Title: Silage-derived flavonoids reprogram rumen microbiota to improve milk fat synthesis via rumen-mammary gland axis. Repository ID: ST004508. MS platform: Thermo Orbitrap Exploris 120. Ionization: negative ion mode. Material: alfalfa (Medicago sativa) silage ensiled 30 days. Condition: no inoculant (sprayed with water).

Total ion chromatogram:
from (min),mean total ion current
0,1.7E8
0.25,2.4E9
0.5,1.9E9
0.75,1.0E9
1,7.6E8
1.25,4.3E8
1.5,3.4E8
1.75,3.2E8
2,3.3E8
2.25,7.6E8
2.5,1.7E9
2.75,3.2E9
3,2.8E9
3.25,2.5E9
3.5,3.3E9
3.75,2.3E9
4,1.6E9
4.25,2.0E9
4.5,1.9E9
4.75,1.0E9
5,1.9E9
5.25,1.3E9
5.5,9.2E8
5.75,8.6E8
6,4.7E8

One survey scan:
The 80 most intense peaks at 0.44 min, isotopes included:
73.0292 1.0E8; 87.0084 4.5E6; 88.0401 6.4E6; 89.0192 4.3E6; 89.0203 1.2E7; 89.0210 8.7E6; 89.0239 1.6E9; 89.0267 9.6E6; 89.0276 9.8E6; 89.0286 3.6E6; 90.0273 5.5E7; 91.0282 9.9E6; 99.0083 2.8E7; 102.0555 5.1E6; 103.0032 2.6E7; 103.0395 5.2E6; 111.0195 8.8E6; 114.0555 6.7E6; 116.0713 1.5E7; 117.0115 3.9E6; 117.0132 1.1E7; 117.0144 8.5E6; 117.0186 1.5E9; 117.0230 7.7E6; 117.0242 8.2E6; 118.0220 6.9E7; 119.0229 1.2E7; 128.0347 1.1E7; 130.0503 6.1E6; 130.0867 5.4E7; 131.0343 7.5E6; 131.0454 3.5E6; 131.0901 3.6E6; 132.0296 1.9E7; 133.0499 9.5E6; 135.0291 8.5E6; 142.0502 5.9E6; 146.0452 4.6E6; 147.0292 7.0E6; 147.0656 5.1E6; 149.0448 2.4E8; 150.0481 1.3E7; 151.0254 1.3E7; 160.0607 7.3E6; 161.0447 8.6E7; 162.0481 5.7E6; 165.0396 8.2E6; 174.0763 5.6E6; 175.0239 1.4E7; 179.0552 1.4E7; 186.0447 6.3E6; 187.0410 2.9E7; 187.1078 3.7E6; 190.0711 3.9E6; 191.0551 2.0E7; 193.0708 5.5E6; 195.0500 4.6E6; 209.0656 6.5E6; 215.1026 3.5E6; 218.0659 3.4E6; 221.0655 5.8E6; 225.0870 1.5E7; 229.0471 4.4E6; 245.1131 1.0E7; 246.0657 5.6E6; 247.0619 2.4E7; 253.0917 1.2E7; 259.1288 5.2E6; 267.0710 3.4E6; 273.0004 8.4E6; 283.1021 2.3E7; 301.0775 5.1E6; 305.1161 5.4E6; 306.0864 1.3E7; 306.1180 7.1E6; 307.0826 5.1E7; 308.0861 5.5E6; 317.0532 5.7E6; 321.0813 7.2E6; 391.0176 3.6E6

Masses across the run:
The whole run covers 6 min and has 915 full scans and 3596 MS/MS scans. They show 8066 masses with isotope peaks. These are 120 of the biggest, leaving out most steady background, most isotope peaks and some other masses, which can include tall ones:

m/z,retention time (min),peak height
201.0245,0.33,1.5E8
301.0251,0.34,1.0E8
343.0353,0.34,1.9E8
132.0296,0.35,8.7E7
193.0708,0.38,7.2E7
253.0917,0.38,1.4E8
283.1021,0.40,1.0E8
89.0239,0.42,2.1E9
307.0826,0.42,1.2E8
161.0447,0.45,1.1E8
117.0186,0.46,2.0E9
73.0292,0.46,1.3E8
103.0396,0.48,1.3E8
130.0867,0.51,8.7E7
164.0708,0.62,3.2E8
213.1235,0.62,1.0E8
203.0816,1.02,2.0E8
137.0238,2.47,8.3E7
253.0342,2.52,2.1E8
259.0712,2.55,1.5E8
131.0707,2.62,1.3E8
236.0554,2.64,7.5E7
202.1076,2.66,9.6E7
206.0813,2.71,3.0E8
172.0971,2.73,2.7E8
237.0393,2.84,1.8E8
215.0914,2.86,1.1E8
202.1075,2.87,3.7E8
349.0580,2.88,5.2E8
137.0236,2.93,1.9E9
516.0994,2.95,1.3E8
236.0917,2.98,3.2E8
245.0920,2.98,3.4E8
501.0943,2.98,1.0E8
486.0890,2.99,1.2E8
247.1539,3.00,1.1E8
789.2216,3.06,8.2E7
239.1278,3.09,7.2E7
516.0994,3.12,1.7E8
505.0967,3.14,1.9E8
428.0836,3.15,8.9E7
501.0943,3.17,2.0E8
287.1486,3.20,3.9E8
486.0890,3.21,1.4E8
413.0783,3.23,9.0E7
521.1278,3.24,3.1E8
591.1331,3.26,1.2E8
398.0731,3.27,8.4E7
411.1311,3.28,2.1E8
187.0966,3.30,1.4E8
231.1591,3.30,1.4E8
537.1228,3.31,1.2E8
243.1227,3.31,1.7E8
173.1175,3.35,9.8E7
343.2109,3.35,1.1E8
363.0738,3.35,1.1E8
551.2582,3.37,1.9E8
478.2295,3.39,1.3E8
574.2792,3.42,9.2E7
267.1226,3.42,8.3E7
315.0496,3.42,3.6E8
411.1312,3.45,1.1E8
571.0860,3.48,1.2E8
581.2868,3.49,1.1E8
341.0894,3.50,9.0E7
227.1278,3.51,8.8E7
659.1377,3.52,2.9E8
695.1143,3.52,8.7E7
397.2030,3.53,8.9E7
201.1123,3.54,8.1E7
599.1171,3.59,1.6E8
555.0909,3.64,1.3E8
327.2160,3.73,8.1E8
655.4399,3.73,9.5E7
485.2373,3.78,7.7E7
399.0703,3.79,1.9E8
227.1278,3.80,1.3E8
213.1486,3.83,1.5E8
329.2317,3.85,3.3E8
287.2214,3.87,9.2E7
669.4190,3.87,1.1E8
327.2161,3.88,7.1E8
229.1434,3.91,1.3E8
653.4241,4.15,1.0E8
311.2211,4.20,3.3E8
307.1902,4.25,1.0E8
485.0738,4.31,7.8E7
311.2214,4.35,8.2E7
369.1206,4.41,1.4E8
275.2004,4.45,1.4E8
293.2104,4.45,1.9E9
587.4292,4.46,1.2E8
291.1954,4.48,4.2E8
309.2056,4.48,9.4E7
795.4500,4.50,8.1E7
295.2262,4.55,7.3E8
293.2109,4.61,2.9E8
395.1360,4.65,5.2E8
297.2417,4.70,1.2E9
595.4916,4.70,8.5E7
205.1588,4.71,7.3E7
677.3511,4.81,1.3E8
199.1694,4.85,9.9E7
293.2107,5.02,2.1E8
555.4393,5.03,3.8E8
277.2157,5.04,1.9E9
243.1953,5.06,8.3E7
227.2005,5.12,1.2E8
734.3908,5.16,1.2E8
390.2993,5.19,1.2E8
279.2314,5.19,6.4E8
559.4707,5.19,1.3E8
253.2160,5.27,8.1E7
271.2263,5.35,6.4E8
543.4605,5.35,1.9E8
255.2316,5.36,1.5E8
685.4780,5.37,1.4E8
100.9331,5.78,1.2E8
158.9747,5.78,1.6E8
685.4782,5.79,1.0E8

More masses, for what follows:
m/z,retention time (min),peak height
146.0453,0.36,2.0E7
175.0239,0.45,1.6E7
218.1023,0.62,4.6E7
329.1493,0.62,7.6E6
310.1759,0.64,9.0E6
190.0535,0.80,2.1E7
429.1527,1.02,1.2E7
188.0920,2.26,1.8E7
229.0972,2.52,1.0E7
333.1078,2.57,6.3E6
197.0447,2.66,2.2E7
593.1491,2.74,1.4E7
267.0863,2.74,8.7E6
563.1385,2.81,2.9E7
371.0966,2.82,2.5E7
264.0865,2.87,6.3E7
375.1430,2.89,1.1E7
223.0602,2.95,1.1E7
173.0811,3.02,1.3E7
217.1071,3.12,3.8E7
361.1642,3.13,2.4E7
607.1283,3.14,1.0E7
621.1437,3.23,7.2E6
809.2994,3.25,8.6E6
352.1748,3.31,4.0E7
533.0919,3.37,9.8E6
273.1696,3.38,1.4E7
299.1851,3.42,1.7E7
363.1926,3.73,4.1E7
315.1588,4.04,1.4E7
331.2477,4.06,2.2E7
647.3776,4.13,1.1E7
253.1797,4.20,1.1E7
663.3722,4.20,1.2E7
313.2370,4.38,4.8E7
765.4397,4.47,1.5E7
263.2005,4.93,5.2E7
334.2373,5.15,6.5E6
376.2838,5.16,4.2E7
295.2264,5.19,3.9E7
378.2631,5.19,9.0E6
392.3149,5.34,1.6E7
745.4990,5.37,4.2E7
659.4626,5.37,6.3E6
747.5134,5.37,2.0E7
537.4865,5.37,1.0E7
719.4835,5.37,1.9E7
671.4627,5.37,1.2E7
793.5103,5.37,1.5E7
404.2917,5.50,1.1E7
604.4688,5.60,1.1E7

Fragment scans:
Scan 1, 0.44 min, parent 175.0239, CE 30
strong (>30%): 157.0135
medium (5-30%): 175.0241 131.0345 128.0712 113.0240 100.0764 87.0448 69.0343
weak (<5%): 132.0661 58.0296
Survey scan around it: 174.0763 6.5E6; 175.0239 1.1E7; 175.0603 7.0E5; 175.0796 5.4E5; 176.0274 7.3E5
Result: Putatively Tricarballylic acid (C6H8O6, [M-H]-): O=C(O)CC(CC(=O)O)C(=O)O. Class: Organic acids and derivatives / Carboxylic acids and derivatives.
Annotated peaks: 69.0343 C4H5O- (loss of C2H2O5); 87.0448 C4H7O2- (loss of C2O4); 113.0240 C5H5O3- (loss of CH2O3); 131.0345 C5H7O4- (loss of CO2); 157.0135 C6H5O5- (loss of H2O); 175.0241 C6H7O6- (precursor)

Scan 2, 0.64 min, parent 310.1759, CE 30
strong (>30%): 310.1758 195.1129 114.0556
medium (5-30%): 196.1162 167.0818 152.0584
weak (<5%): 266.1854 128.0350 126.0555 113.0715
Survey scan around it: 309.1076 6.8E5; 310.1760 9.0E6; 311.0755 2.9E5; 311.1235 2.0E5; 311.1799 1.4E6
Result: Tentative: Val-pro-pro (C15H25N3O4, [M-H]-), CC(C)C(N)C(=O)N1CCCC1C(=O)N1CCCC1C(=O)O, or a close isomer. Class: Organic Polymers / Polypeptides.
Annotated peaks: 114.0556 C5H8NO2- (loss of C10H16N2O2); 126.0555 C6H8NO2- (loss of C9H16N2O2); 167.0818 C8H11N2O2- (loss of C7H13NO2); 195.1129 C10H15N2O2- (loss of C5H9NO2); 266.1854 C14H24N3O2- (loss of CO2); 310.1758 C15H24N3O4- (precursor)

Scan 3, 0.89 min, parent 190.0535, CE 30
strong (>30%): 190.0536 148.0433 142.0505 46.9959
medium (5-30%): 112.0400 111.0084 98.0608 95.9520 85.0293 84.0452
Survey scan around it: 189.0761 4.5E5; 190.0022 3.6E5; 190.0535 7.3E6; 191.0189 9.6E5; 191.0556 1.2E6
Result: Putatively N-acetyl-dl-methionine (C7H13NO3S, [M-H]-): CSCCC(NC(C)=O)C(=O)O.
Annotated peaks: 46.9959 CH3S- (loss of C6H9NO3); 84.0452 C4H6NO- (loss of C3H6O2S); 98.0608 C5H8NO- (loss of C2H4O2S); 112.0400 C5H6NO2- (loss of C2H6OS); 142.0505 C6H8NO3- (loss of CH4S); 148.0433 C5H10NO2S- (loss of C2H2O); 190.0536 C7H12NO3S- (precursor)

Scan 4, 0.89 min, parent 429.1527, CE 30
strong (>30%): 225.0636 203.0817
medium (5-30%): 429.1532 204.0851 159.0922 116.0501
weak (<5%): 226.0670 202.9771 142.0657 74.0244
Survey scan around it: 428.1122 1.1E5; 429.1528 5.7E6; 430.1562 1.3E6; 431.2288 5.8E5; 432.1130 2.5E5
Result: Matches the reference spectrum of Tryptophan. Formula C11H12N2O2, ion [2M+Na-2H]-, structure NC(Cc1c[nH]c2ccccc12)C(=O)O.
Annotated peaks: 116.0501 C8H6N- (piece *c1c[nH]c2ccccc12); 142.0657 C10H8N-; 159.0922 C10H11N2- (piece *C(N)Cc1c[nH]c2ccccc12); 203.0817 C11H11N2O2-; 225.0636 C11H10N2NaO2-; 429.1532 C22H22N4NaO4- (precursor)

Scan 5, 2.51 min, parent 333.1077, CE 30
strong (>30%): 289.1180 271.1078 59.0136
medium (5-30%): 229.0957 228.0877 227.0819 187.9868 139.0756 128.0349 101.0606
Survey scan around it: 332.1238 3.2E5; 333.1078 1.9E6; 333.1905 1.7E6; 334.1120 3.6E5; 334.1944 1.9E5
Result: [M-H]- of C16H18N2O6; a weak lead is O=C(O)CCC(NC(Cc1c[nH]c2ccccc12)C(=O)O)C(=O)O or something close to it. The spectrum may be mixed.
Annotated peaks: 59.0136 C2H3O2-; 101.0606 C5H9O2-; 128.0349 C5H6NO3-; 139.0756 C8H11O2- (loss of C8H6N2O4); 227.0819 C13H11N2O2- (loss of C3H6O4); 228.0877 C10H14NO5- (loss of C6H3NO); 271.1078 C15H15N2O3- (loss of CH2O3); 289.1180 C15H17N2O4- (loss of CO2)
Chance of each structure for C16H18N2O6 [M-H]-: 0.33 O=C(O)CCC(NC(Cc1c[nH]c2ccccc12)C(=O)O)C(=O)O; 0.67 not listed

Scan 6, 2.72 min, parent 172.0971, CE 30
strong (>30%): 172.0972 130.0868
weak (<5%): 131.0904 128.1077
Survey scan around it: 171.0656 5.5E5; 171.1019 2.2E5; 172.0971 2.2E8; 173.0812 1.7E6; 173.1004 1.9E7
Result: [M-H]- of C8H15NO3; a weak lead is N-acetyl-l-leucine, CC(=O)NC(CC(C)C)C(=O)O or something close to it.
Annotated peaks: 130.0868 C6H12NO2- (loss of C2H2O); 172.0972 C8H14NO3- (precursor)

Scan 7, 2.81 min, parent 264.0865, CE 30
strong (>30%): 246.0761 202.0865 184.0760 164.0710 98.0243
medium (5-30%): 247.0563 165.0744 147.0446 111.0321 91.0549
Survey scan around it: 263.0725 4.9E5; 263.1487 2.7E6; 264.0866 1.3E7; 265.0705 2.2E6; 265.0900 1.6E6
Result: Tentatively N-succinyl-phenylalanine, O=C(O)CCC(=O)NC(Cc1ccccc1)C(=O)O (C13H15NO5, [M-H]-). Likely class: Carboxylic acids and derivatives.
Annotated peaks: 91.0549 C7H7- (loss of C6H7NO5); 98.0243 C4H4NO2- (loss of C9H10O3); 111.0321 C5H5NO2-•; 147.0446 C9H7O2- (loss of C4H7NO3); 164.0710 C9H10NO2- (loss of C4H4O3); 184.0760 C12H10NO- (loss of CH4O4); 202.0865 C12H12NO2- (loss of CH2O3); 246.0761 C13H12NO4- (loss of H2O)
Chance of each structure for C13H15NO5 [M-H]-: 0.68 N-succinyl-phenylalanine, O=C(O)CCC(=O)NC(Cc1ccccc1)C(=O)O; 0.32 not listed

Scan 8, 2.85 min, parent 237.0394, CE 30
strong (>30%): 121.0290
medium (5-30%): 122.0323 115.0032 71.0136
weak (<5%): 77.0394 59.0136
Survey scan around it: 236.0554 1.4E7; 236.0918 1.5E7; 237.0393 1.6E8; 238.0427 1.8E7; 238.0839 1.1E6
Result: Tentatively 2-(benzoyloxy)butanedioic acid, O=C(O)CC(OC(=O)c1ccccc1)C(=O)O (C11H10O6, [M-H]-). Likely class: Benzene and substituted derivatives.
Annotated peaks: 71.0136 C3H3O2- (loss of C8H6O4); 115.0032 C4H3O4- (loss of C7H6O2); 121.0290 C7H5O2- (loss of C4H4O4)
Chance of each structure for C11H10O6 [M-H]-: 0.68 2-(benzoyloxy)butanedioic acid, O=C(O)CC(OC(=O)c1ccccc1)C(=O)O; 0.32 not listed

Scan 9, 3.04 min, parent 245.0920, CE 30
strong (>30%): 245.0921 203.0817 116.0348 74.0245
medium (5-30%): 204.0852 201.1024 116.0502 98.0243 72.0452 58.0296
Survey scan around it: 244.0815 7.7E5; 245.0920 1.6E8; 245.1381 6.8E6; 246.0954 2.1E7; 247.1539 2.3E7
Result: Level 2: N-Acetyltryptophan | C13H14N2O3 | [M-H]- | CC(O)=NC(Cc1c[nH]c2ccccc12)C(=O)O. (Organic acids and derivatives > Carboxylic acids and derivatives).
Annotated peaks: 58.0296 C2H4NO- (loss of C11H9NO2); 72.0452 C3H6NO- (loss of C10H7NO2); 74.0245 C2H4NO2- glycinate; 98.0243 C4H4NO2- (loss of C9H9NO); 116.0348 C4H6NO3- (piece *C(N=C(C)O)C(=O)O); 201.1024 C12H13N2O- (loss of CO2); 203.0817 C11H11N2O2- (loss of C2H2O); 245.0921 C13H13N2O3- (precursor)

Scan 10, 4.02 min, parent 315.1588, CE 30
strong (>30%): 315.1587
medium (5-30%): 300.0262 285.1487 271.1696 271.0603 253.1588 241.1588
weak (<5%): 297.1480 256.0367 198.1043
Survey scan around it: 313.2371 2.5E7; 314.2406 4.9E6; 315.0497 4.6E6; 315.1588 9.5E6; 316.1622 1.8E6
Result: Tentatively Capillartemisin A, CC(C)=CCc1cc(C=CC(=O)O)cc(CC=C(C)CO)c1O (C19H24O4, [M-H]-). Likely class: Cinnamic acids and derivatives.
Annotated peaks: 198.1043 C14H14O-•; 241.1588 C17H21O- (loss of C2H2O3); 253.1588 C18H21O- (loss of CH2O3); 271.1696 C18H23O2- (loss of CO2); 285.1487 C18H21O3- (loss of CH2O); 297.1480 C19H21O3- (loss of H2O); 315.1587 C19H23O4- (precursor)
Chance of each structure for C19H24O4 [M-H]-: 0.53 Capillartemisin A, CC(C)=CCc1cc(C=CC(=O)O)cc(CC=C(C)CO)c1O; 0.06 CC(C)=CCc1cc(C=CC(=O)O)cc2c1OC(C(C)CO)C2; 0.41 not listed

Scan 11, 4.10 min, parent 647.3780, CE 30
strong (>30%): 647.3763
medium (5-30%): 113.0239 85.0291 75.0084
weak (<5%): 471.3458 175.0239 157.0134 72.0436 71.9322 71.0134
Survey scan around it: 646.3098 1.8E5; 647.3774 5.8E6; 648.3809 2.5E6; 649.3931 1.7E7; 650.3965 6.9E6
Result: Formula C36H56O10, ion [M-H]-. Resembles Olean-12-en-28-oic acid, 3-(beta-D-glucopyranuronosyloxy)-23-hydroxy-, (3beta,5xi,9xi,18xi)- (CC1(C)CCC2(C(=O)O)CCC3(C)C(=CCC4C5(C)CCC(OC6OC(C(=O)O)C(O)C(O)C6O)C(C)(CO)C5CCC43C)C2C1) but not peak for peak; possibly an isomer.
Annotated peaks: 71.0134 C3H3O2-; 75.0084 C2H3O3-; 85.0291 C4H5O2-; 113.0239 C5H5O3-; 157.0134 C6H5O5-; 175.0239 C6H7O6-; 471.3458 C30H47O4- (loss of C6H8O6); 647.3763 C36H55O10- (precursor)

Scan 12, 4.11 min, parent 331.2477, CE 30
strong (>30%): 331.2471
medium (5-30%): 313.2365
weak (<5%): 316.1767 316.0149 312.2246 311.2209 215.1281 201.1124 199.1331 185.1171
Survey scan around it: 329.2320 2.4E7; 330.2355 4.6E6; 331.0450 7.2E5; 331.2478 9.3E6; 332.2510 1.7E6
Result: [M-H]- of C18H36O5; a weak lead is 9,10,12-trihydroxyoctadecanoic acid, CCCCCCC(O)CC(O)C(O)CCCCCCCC(=O)O or something close to it. Likely class: Fatty Acyls.
Annotated peaks: 185.1171 C10H17O3- (loss of C8H18O2); 199.1331 C11H19O3- (loss of C7H16O2); 201.1124 C10H17O4- (loss of C8H18O); 215.1281 C11H19O4- (loss of C7H16O); 313.2365 C18H33O4- (loss of H2O); 331.2471 C18H35O5- (precursor)
Chance of each structure for C18H36O5 [M-H]-: 0.21 9,10,12-trihydroxyoctadecanoic acid, CCCCCCC(O)CC(O)C(O)CCCCCCCC(=O)O; 0.05 Isophloionolic acid, O=C(O)CCCCCCCC(O)C(O)CCCCCCCCO; 0.04 9,10,15-trihydroxyoctadecanoic acid, CCCC(O)CCCCC(O)C(O)CCCCCCCC(=O)O; 0.70 not listed

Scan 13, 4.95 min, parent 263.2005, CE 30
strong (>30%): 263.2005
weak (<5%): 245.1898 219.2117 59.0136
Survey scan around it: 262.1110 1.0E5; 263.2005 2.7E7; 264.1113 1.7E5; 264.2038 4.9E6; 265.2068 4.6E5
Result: Tentatively the lipid FA 17:3 (C17H28O2, [M-H]-).
Annotated peaks: 59.0136 C2H3O2-; 219.2117 C16H27- (loss of CO2); 245.1898 C17H25O- (loss of H2O); 263.2005 C17H27O2- (precursor)

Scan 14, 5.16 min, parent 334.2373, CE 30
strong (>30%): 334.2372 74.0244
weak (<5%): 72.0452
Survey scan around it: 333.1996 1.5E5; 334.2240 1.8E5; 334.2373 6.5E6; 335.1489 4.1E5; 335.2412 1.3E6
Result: Probably FA 18:3 amide of glycine, C20H33NO3, as [M-H]-.
Annotated peaks: 72.0452 C3H6NO-; 74.0244 C2H4NO2-; 334.2372 C20H32NO3- (precursor)

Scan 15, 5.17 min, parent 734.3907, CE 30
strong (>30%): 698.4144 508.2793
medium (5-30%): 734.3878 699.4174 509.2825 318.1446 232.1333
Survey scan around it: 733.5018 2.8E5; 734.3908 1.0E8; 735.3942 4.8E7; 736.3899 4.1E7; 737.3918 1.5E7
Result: [M+Cl]- of C42H57N3O6; probably Antioxidant TH-1790, Cc1cc(C(C)(C)C)c(O)c(C)c1Cn1c(=O)n(Cc2c(C)cc(C(C)(C)C)c(O)c2C)c(=O)n(Cc2c(C)cc(C(C)(C)C)c(O)c2C)c1=O or a near isomer. Likely class: Benzene and substituted derivatives.
Annotated peaks: 232.1333 C14H18NO2-; 318.1446 C16H20N3O4-; 508.2793 C29H38N3O5-; 698.4144 C42H56N3O6- (loss of HCl); 734.3878 C42H57ClN3O6- (precursor)
Chance of each structure for C42H57N3O6 [M+Cl]-: 0.37 Antioxidant TH-1790, Cc1cc(C(C)(C)C)c(O)c(C)c1Cn1c(=O)n(Cc2c(C)cc(C(C)(C)C)c(O)c2C)c(=O)n(Cc2c(C)cc(C(C)(C)C)c(O)c2C)c1=O; 0.10 CCCCc1cc(C)c(Cn2c(=O)n(Cc3c(C)cc(CCCC)c(O)c3C)c(=O)n(Cc3c(C)cc(CCCC)c(O)c3C)c2=O)c(C)c1O; 0.10 Cc1c(O)cc(C(C)(C)C)c(C)c1Cn1c(=O)n(Cc2c(C)c(O)cc(C(C)(C)C)c2C)c(=O)n(Cc2c(C)c(O)cc(C(C)(C)C)c2C)c1=O; 0.05 CCC(C)c1cc(C)c(Cn2c(=O)n(Cc3c(C)cc(C(C)CC)c(O)c3C)c(=O)n(Cc3c(C)cc(C(C)CC)c(O)c3C)c2=O)c(C)c1O; 0.05 CC(C)c1cc(Cn2c(=O)n(Cc3cc(C(C)C)c(O)c(C(C)C)c3)c(=O)n(Cc3cc(C(C)C)c(O)c(C(C)C)c3)c2=O)cc(C(C)C)c1O; 0.33 not listed

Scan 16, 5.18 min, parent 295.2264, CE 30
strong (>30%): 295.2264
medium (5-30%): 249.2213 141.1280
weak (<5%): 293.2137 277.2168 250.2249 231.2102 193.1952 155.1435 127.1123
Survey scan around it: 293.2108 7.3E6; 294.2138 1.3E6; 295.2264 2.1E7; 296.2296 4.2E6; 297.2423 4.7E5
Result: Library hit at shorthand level: FA 18:2;O | C18H32O3 | [M-H]-.
Annotated peaks: 127.1123 C8H15O- (loss of C10H16O2); 141.1280 C9H17O- (loss of C9H14O2); 155.1435 C10H19O- (loss of C8H12O2); 249.2213 C17H29O- (loss of CH2O2); 277.2168 C18H29O2- (loss of H2O); 295.2264 C18H31O3- (precursor)

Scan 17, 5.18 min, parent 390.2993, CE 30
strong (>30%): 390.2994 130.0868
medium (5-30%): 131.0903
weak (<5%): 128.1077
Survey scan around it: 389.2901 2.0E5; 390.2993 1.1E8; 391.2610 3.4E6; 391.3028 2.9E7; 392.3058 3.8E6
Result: Tentatively the lipid FA 18:3 amide of leucine (C24H41NO3, [M-H]-).
Annotated peaks: 130.0868 C6H12NO2-; 390.2994 C24H40NO3- (precursor)

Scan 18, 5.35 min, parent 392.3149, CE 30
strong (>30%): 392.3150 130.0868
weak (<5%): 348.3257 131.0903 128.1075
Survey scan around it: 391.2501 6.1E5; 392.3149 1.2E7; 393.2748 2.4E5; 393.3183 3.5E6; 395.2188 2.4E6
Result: Probably FA 18:2 amide of leucine, C24H43NO3, as [M-H]-.
Annotated peaks: 130.0868 C6H12NO2-; 348.3257 C23H42NO- (loss of CO2); 392.3150 C24H42NO3- (precursor)

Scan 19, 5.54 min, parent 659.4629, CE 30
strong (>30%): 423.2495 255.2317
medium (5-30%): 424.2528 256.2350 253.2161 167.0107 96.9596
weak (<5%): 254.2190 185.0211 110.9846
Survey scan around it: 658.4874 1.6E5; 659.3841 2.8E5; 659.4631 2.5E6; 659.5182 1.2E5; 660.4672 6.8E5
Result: [M-H]- of C36H69O8P; a weak lead is CCCCCCC=CCCCCCCCC(=O)OC(COC(=O)CCCCCCCCCCCCCCC)COP(=O)(O)OC or something close to it.
Annotated peaks: 110.9846 CH4O4P-; 167.0107 C4H8O5P-; 253.2161 C16H29O2-; 255.2317 C16H31O2-; 423.2495 C20H40O7P-

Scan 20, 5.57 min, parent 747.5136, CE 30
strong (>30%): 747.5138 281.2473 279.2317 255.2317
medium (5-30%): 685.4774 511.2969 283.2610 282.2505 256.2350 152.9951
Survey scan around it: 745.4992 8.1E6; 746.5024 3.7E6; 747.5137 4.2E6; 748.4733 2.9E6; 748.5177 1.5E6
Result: Lipid: PG 16:0_18:1 (C40H77O10P, [M-H]-).
Annotated peaks: 152.9951 C3H6O5P-; 255.2317 C16H31O2-; 279.2317 C18H31O2-; 281.2473 C18H33O2-; 685.4774 C38H70O8P- (loss of C2H6O2); 747.5138 C40H76O10P- (precursor)

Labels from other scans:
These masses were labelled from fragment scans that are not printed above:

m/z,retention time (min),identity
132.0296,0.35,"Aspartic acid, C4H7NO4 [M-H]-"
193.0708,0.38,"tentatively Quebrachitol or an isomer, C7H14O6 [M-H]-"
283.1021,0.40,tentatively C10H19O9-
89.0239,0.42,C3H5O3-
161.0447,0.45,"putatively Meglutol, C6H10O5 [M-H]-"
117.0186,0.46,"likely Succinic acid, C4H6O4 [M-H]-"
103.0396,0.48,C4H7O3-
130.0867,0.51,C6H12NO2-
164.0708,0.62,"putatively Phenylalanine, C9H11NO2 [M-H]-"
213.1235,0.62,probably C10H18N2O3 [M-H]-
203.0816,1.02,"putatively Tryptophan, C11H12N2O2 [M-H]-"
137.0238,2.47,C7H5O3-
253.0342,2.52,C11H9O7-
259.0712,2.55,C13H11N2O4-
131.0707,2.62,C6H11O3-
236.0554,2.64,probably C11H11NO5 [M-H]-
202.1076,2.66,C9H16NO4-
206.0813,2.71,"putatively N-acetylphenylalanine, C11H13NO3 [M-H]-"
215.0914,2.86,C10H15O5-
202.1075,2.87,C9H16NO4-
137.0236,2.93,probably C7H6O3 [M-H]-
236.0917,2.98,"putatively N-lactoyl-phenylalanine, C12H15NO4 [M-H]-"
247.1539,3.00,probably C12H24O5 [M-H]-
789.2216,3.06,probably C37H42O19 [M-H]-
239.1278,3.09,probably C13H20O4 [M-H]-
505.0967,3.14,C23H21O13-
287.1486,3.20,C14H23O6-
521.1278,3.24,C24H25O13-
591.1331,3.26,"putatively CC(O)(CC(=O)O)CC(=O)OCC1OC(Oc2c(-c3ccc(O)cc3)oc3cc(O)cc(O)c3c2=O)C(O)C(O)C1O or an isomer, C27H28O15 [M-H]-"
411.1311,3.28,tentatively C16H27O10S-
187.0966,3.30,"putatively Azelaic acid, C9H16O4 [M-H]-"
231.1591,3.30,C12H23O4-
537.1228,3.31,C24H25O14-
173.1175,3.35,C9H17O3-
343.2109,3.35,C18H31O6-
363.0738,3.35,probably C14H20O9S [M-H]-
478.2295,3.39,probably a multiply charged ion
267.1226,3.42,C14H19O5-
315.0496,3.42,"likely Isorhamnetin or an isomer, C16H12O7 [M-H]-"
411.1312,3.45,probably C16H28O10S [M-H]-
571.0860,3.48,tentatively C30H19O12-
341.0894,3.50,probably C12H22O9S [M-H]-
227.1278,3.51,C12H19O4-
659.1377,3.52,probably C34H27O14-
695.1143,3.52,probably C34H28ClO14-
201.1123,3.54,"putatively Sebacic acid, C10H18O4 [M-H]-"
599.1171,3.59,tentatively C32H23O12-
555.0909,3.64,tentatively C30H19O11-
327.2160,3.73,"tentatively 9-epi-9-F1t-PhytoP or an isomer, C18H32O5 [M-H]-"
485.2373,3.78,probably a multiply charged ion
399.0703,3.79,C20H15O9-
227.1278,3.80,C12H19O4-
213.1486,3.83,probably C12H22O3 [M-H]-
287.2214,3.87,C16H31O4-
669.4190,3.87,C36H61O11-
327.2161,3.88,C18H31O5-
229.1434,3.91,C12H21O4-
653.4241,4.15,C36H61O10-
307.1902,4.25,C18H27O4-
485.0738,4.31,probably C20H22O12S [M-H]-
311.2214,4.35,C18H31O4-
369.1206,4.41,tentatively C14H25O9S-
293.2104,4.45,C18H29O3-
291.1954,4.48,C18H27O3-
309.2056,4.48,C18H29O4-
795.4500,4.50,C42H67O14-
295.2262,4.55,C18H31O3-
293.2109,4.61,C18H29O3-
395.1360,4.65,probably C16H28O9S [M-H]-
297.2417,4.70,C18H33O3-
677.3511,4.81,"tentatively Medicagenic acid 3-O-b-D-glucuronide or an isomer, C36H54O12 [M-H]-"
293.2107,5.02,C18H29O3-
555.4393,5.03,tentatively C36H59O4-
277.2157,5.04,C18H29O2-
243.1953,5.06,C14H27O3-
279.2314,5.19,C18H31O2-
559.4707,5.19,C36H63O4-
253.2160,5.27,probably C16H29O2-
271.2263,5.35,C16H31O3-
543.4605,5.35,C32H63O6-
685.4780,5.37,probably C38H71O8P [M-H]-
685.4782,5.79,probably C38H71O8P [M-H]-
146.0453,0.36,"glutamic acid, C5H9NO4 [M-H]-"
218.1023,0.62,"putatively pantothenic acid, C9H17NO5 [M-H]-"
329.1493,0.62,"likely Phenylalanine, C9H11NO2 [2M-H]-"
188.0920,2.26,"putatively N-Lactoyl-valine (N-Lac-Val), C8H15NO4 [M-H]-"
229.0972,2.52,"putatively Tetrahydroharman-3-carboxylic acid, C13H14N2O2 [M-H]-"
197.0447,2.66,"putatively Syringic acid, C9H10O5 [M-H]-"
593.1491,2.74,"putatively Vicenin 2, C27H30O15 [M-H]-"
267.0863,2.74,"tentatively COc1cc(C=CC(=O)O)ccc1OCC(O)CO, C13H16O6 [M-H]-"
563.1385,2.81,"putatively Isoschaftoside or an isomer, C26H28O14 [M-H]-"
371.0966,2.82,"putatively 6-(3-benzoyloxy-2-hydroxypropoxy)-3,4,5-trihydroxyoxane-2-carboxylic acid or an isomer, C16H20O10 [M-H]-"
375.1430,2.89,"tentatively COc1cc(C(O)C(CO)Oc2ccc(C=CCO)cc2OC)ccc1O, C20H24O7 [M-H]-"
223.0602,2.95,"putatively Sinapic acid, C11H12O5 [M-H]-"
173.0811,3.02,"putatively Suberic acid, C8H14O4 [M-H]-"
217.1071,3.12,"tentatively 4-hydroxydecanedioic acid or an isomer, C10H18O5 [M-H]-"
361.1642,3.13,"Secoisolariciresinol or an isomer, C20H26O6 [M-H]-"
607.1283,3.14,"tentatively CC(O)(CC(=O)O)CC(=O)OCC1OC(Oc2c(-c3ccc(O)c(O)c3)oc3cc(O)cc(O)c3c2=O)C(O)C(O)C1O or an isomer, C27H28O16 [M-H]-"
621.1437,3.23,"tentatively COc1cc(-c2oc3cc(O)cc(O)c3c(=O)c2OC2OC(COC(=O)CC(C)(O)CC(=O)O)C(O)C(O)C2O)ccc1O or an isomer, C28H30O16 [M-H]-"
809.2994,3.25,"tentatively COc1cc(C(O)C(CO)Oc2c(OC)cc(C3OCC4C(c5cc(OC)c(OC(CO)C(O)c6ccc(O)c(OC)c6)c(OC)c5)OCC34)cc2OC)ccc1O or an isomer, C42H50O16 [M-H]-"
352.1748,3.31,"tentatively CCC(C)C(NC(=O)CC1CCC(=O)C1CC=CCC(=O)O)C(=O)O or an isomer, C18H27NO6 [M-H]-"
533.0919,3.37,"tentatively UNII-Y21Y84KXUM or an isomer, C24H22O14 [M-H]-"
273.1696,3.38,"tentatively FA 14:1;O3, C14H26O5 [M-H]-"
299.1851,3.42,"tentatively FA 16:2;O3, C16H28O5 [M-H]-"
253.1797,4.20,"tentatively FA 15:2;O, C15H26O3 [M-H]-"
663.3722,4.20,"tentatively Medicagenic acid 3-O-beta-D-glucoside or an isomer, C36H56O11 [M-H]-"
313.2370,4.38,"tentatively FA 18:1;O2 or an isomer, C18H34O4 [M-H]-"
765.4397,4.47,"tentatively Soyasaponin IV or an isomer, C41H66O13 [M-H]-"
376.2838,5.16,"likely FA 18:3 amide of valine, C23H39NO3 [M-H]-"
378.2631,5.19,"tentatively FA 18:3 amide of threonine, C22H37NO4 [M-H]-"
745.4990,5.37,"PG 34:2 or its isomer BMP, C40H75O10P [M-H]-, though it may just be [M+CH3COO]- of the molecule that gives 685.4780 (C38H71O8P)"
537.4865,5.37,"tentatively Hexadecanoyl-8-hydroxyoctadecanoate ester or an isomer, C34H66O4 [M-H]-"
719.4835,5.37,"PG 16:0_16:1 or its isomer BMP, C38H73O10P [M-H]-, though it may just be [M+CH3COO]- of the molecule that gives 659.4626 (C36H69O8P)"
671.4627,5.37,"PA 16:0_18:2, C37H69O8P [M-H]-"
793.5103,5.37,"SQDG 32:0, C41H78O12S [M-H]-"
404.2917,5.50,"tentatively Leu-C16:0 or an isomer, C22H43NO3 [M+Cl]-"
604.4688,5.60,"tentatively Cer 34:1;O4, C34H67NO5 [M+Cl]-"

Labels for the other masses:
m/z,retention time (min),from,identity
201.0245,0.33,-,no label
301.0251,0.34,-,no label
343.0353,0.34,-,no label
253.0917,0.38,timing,probably [M+CH3COO]- of the molecule that gives 193.0708 (tentatively Quebrachitol or an isomer)
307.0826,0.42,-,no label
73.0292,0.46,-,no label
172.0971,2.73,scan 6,"tentatively N-acetyl-l-leucine or an isomer, C8H15NO3 [M-H]-"
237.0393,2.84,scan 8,"tentatively 2-(benzoyloxy)butanedioic acid, C11H10O6 [M-H]-"
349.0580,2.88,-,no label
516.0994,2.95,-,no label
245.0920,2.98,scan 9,"putatively N-Acetyltryptophan, C13H14N2O3 [M-H]-"
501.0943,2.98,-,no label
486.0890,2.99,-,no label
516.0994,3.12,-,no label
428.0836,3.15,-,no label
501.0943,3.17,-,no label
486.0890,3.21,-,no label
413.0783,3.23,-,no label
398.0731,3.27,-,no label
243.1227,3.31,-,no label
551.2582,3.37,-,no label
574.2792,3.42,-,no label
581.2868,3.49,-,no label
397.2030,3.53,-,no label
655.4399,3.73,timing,probably [2M-H]- of the molecule that gives 327.2160 (tentatively 9-epi-9-F1t-PhytoP or an isomer)
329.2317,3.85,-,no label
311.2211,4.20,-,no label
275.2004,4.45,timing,probably [M-H-H2O]- of the molecule that gives 293.2104 (C18H30O3)
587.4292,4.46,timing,probably [2M-H]- of the molecule that gives 293.2104 (C18H30O3)
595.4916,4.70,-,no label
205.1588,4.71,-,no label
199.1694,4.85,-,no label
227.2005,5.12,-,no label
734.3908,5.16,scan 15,"likely Antioxidant TH-1790 or an isomer, C42H57N3O6 [M+Cl]-, usually a lab contaminant"
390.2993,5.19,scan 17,"tentatively FA 18:3 amide of leucine, C24H41NO3 [M-H]-"
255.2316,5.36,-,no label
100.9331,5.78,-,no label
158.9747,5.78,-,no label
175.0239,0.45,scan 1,"putatively Tricarballylic acid, C6H8O6 [M-H]-"
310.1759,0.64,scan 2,"tentatively Val-pro-pro or an isomer, C15H25N3O4 [M-H]-"
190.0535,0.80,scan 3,"putatively N-acetyl-dl-methionine, C7H13NO3S [M-H]-"
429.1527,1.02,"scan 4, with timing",probably [2M+Na-2H]- of the molecule that gives 203.0816 (putatively Tryptophan)
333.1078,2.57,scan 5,"tentatively O=C(O)CCC(NC(Cc1c[nH]c2ccccc12)C(=O)O)C(=O)O or an isomer, C16H18N2O6 [M-H]- (the spectrum may be mixed)"
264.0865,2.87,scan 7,"tentatively N-succinyl-phenylalanine, C13H15NO5 [M-H]-"
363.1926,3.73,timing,probably [M+Cl]- of the molecule that gives 327.2160 (tentatively 9-epi-9-F1t-PhytoP or an isomer)
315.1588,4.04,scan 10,"tentatively Capillartemisin A, C19H24O4 [M-H]-"
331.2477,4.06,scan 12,"tentatively 9,10,12-trihydroxyoctadecanoic acid or an isomer, C18H36O5 [M-H]-"
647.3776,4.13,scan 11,"tentatively Olean-12-en-28-oic acid, 3-(beta-D-glucopyranuronosyloxy)-23-hydroxy-, (3beta,5xi,9xi,18xi)- or an isomer, C36H56O10 [M-H]-"
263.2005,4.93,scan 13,"tentatively FA 17:3, C17H28O2 [M-H]-"
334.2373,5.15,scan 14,"likely FA 18:3 amide of glycine, C20H33NO3 [M-H]-"
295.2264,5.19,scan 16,"putatively FA 18:2;O, C18H32O3 [M-H]-"
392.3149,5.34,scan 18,"likely FA 18:2 amide of leucine, C24H43NO3 [M-H]-"
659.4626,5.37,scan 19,"tentatively CCCCCCC=CCCCCCCCC(=O)OC(COC(=O)CCCCCCCCCCCCCCC)COP(=O)(O)OC or an isomer, C36H69O8P [M-H]-"
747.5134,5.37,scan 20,"PG 16:0_18:1 or its isomer BMP, C40H77O10P [M-H]-"

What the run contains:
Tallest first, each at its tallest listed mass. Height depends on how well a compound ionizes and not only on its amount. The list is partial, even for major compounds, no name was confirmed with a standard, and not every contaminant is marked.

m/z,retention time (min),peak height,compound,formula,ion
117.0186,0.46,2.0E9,likely Succinic acid,C4H6O4,[M-H]-
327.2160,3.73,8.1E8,tentatively 9-epi-9-F1t-PhytoP or an isomer,C18H32O5,[M-H]-
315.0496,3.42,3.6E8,likely Isorhamnetin or an isomer,C16H12O7,[M-H]-
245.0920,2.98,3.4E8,putatively N-Acetyltryptophan,C13H14N2O3,[M-H]-
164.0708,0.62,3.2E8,putatively Phenylalanine,C9H11NO2,[M-H]-
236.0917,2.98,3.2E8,putatively N-lactoyl-phenylalanine,C12H15NO4,[M-H]-
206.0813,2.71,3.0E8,putatively N-acetylphenylalanine,C11H13NO3,[M-H]-
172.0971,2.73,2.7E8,tentatively N-acetyl-l-leucine or an isomer,C8H15NO3,[M-H]-
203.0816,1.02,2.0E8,putatively Tryptophan,C11H12N2O2,[M-H]-
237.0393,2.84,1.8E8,tentatively 2-(benzoyloxy)butanedioic acid,C11H10O6,[M-H]-
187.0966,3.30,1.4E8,putatively Azelaic acid,C9H16O4,[M-H]-
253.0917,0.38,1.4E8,tentatively Quebrachitol or an isomer,C7H14O6,probably [M+CH3COO]-
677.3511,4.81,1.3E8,tentatively Medicagenic acid 3-O-b-D-glucuronide or an isomer,C36H54O12,[M-H]-
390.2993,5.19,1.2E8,tentatively FA 18:3 amide of leucine,C24H41NO3,[M-H]-
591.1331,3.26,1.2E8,putatively CC(O)(CC(=O)O)CC(=O)OCC1OC(Oc2c(-c3ccc(O)cc3)oc3cc(O)cc(O)c3c2=O)C(O)C(O)C1O or an isomer,C27H28O15,[M-H]-
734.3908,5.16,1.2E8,"likely Antioxidant TH-1790 or an isomer, usually a lab contaminant",C42H57N3O6,[M+Cl]-
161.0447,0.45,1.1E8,putatively Meglutol,C6H10O5,[M-H]-
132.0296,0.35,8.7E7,Aspartic acid,C4H7NO4,[M-H]-
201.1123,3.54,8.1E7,putatively Sebacic acid,C10H18O4,[M-H]-
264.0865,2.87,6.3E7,tentatively N-succinyl-phenylalanine,C13H15NO5,[M-H]-
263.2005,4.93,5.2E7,tentatively FA 17:3,C17H28O2,[M-H]-
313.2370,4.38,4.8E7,tentatively FA 18:1;O2 or an isomer,C18H34O4,[M-H]-
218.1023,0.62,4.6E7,putatively pantothenic acid,C9H17NO5,[M-H]-
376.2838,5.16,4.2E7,likely FA 18:3 amide of valine,C23H39NO3,[M-H]-
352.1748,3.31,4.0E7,tentatively CCC(C)C(NC(=O)CC1CCC(=O)C1CC=CCC(=O)O)C(=O)O or an isomer,C18H27NO6,[M-H]-
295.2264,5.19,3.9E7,putatively FA 18:2;O,C18H32O3,[M-H]-
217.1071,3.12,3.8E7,tentatively 4-hydroxydecanedioic acid or an isomer,C10H18O5,[M-H]-
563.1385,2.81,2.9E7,putatively Isoschaftoside or an isomer,C26H28O14,[M-H]-
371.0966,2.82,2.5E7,"putatively 6-(3-benzoyloxy-2-hydroxypropoxy)-3,4,5-trihydroxyoxane-2-carboxylic acid or an isomer",C16H20O10,[M-H]-
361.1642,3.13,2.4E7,Secoisolariciresinol or an isomer,C20H26O6,[M-H]-
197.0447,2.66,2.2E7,putatively Syringic acid,C9H10O5,[M-H]-
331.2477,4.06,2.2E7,"tentatively 9,10,12-trihydroxyoctadecanoic acid or an isomer",C18H36O5,[M-H]-
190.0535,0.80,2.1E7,putatively N-acetyl-dl-methionine,C7H13NO3S,[M-H]-
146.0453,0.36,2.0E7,glutamic acid,C5H9NO4,[M-H]-
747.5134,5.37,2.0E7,PG 16:0_18:1 or its isomer BMP,C40H77O10P,[M-H]-
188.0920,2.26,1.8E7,putatively N-Lactoyl-valine (N-Lac-Val),C8H15NO4,[M-H]-
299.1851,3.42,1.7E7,tentatively FA 16:2;O3,C16H28O5,[M-H]-
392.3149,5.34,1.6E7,likely FA 18:2 amide of leucine,C24H43NO3,[M-H]-
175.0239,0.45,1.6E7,putatively Tricarballylic acid,C6H8O6,[M-H]-
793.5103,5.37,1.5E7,SQDG 32:0,C41H78O12S,[M-H]-
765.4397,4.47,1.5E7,tentatively Soyasaponin IV or an isomer,C41H66O13,[M-H]-
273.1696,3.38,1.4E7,tentatively FA 14:1;O3,C14H26O5,[M-H]-
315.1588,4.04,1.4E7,tentatively Capillartemisin A,C19H24O4,[M-H]-
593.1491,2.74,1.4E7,putatively Vicenin 2,C27H30O15,[M-H]-
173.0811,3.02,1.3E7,putatively Suberic acid,C8H14O4,[M-H]-
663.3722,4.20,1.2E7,tentatively Medicagenic acid 3-O-beta-D-glucoside or an isomer,C36H56O11,[M-H]-
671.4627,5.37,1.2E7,PA 16:0_18:2,C37H69O8P,[M-H]-
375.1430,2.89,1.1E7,tentatively COc1cc(C(O)C(CO)Oc2ccc(C=CCO)cc2OC)ccc1O,C20H24O7,[M-H]-
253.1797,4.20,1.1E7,tentatively FA 15:2;O,C15H26O3,[M-H]-
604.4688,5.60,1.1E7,tentatively Cer 34:1;O4,C34H67NO5,[M+Cl]-
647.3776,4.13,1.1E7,"tentatively Olean-12-en-28-oic acid, 3-(beta-D-glucopyranuronosyloxy)-23-hydroxy-, (3beta,5xi,9xi,18xi)- or an isomer",C36H56O10,[M-H]-
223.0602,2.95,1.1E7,putatively Sinapic acid,C11H12O5,[M-H]-
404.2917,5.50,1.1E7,tentatively Leu-C16:0 or an isomer,C22H43NO3,[M+Cl]-
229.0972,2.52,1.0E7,putatively Tetrahydroharman-3-carboxylic acid,C13H14N2O2,[M-H]-
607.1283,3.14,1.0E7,tentatively CC(O)(CC(=O)O)CC(=O)OCC1OC(Oc2c(-c3ccc(O)c(O)c3)oc3cc(O)cc(O)c3c2=O)C(O)C(O)C1O or an isomer,C27H28O16,[M-H]-
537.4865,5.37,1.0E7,tentatively Hexadecanoyl-8-hydroxyoctadecanoate ester or an isomer,C34H66O4,[M-H]-
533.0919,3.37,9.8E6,tentatively UNII-Y21Y84KXUM or an isomer,C24H22O14,[M-H]-
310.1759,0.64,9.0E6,tentatively Val-pro-pro or an isomer,C15H25N3O4,[M-H]-
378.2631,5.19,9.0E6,tentatively FA 18:3 amide of threonine,C22H37NO4,[M-H]-
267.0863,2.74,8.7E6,tentatively COc1cc(C=CC(=O)O)ccc1OCC(O)CO,C13H16O6,[M-H]-
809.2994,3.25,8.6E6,tentatively COc1cc(C(O)C(CO)Oc2c(OC)cc(C3OCC4C(c5cc(OC)c(OC(CO)C(O)c6ccc(O)c(OC)c6)c(OC)c5)OCC34)cc2OC)ccc1O or an isomer,C42H50O16,[M-H]-
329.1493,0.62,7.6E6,likely Phenylalanine,C9H11NO2,[2M-H]-
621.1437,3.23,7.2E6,tentatively COc1cc(-c2oc3cc(O)cc(O)c3c(=O)c2OC2OC(COC(=O)CC(C)(O)CC(=O)O)C(O)C(O)C2O)ccc1O or an isomer,C28H30O16,[M-H]-
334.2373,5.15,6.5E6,likely FA 18:3 amide of glycine,C20H33NO3,[M-H]-
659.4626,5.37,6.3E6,tentatively CCCCCCC=CCCCCCCCC(=O)OC(COC(=O)CCCCCCCCCCCCCCC)COP(=O)(O)OC or an isomer,C36H69O8P,[M-H]-
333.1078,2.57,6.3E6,tentatively O=C(O)CCC(NC(Cc1c[nH]c2ccccc12)C(=O)O)C(=O)O or an isomer (the spectrum may be mixed),C16H18N2O6,[M-H]-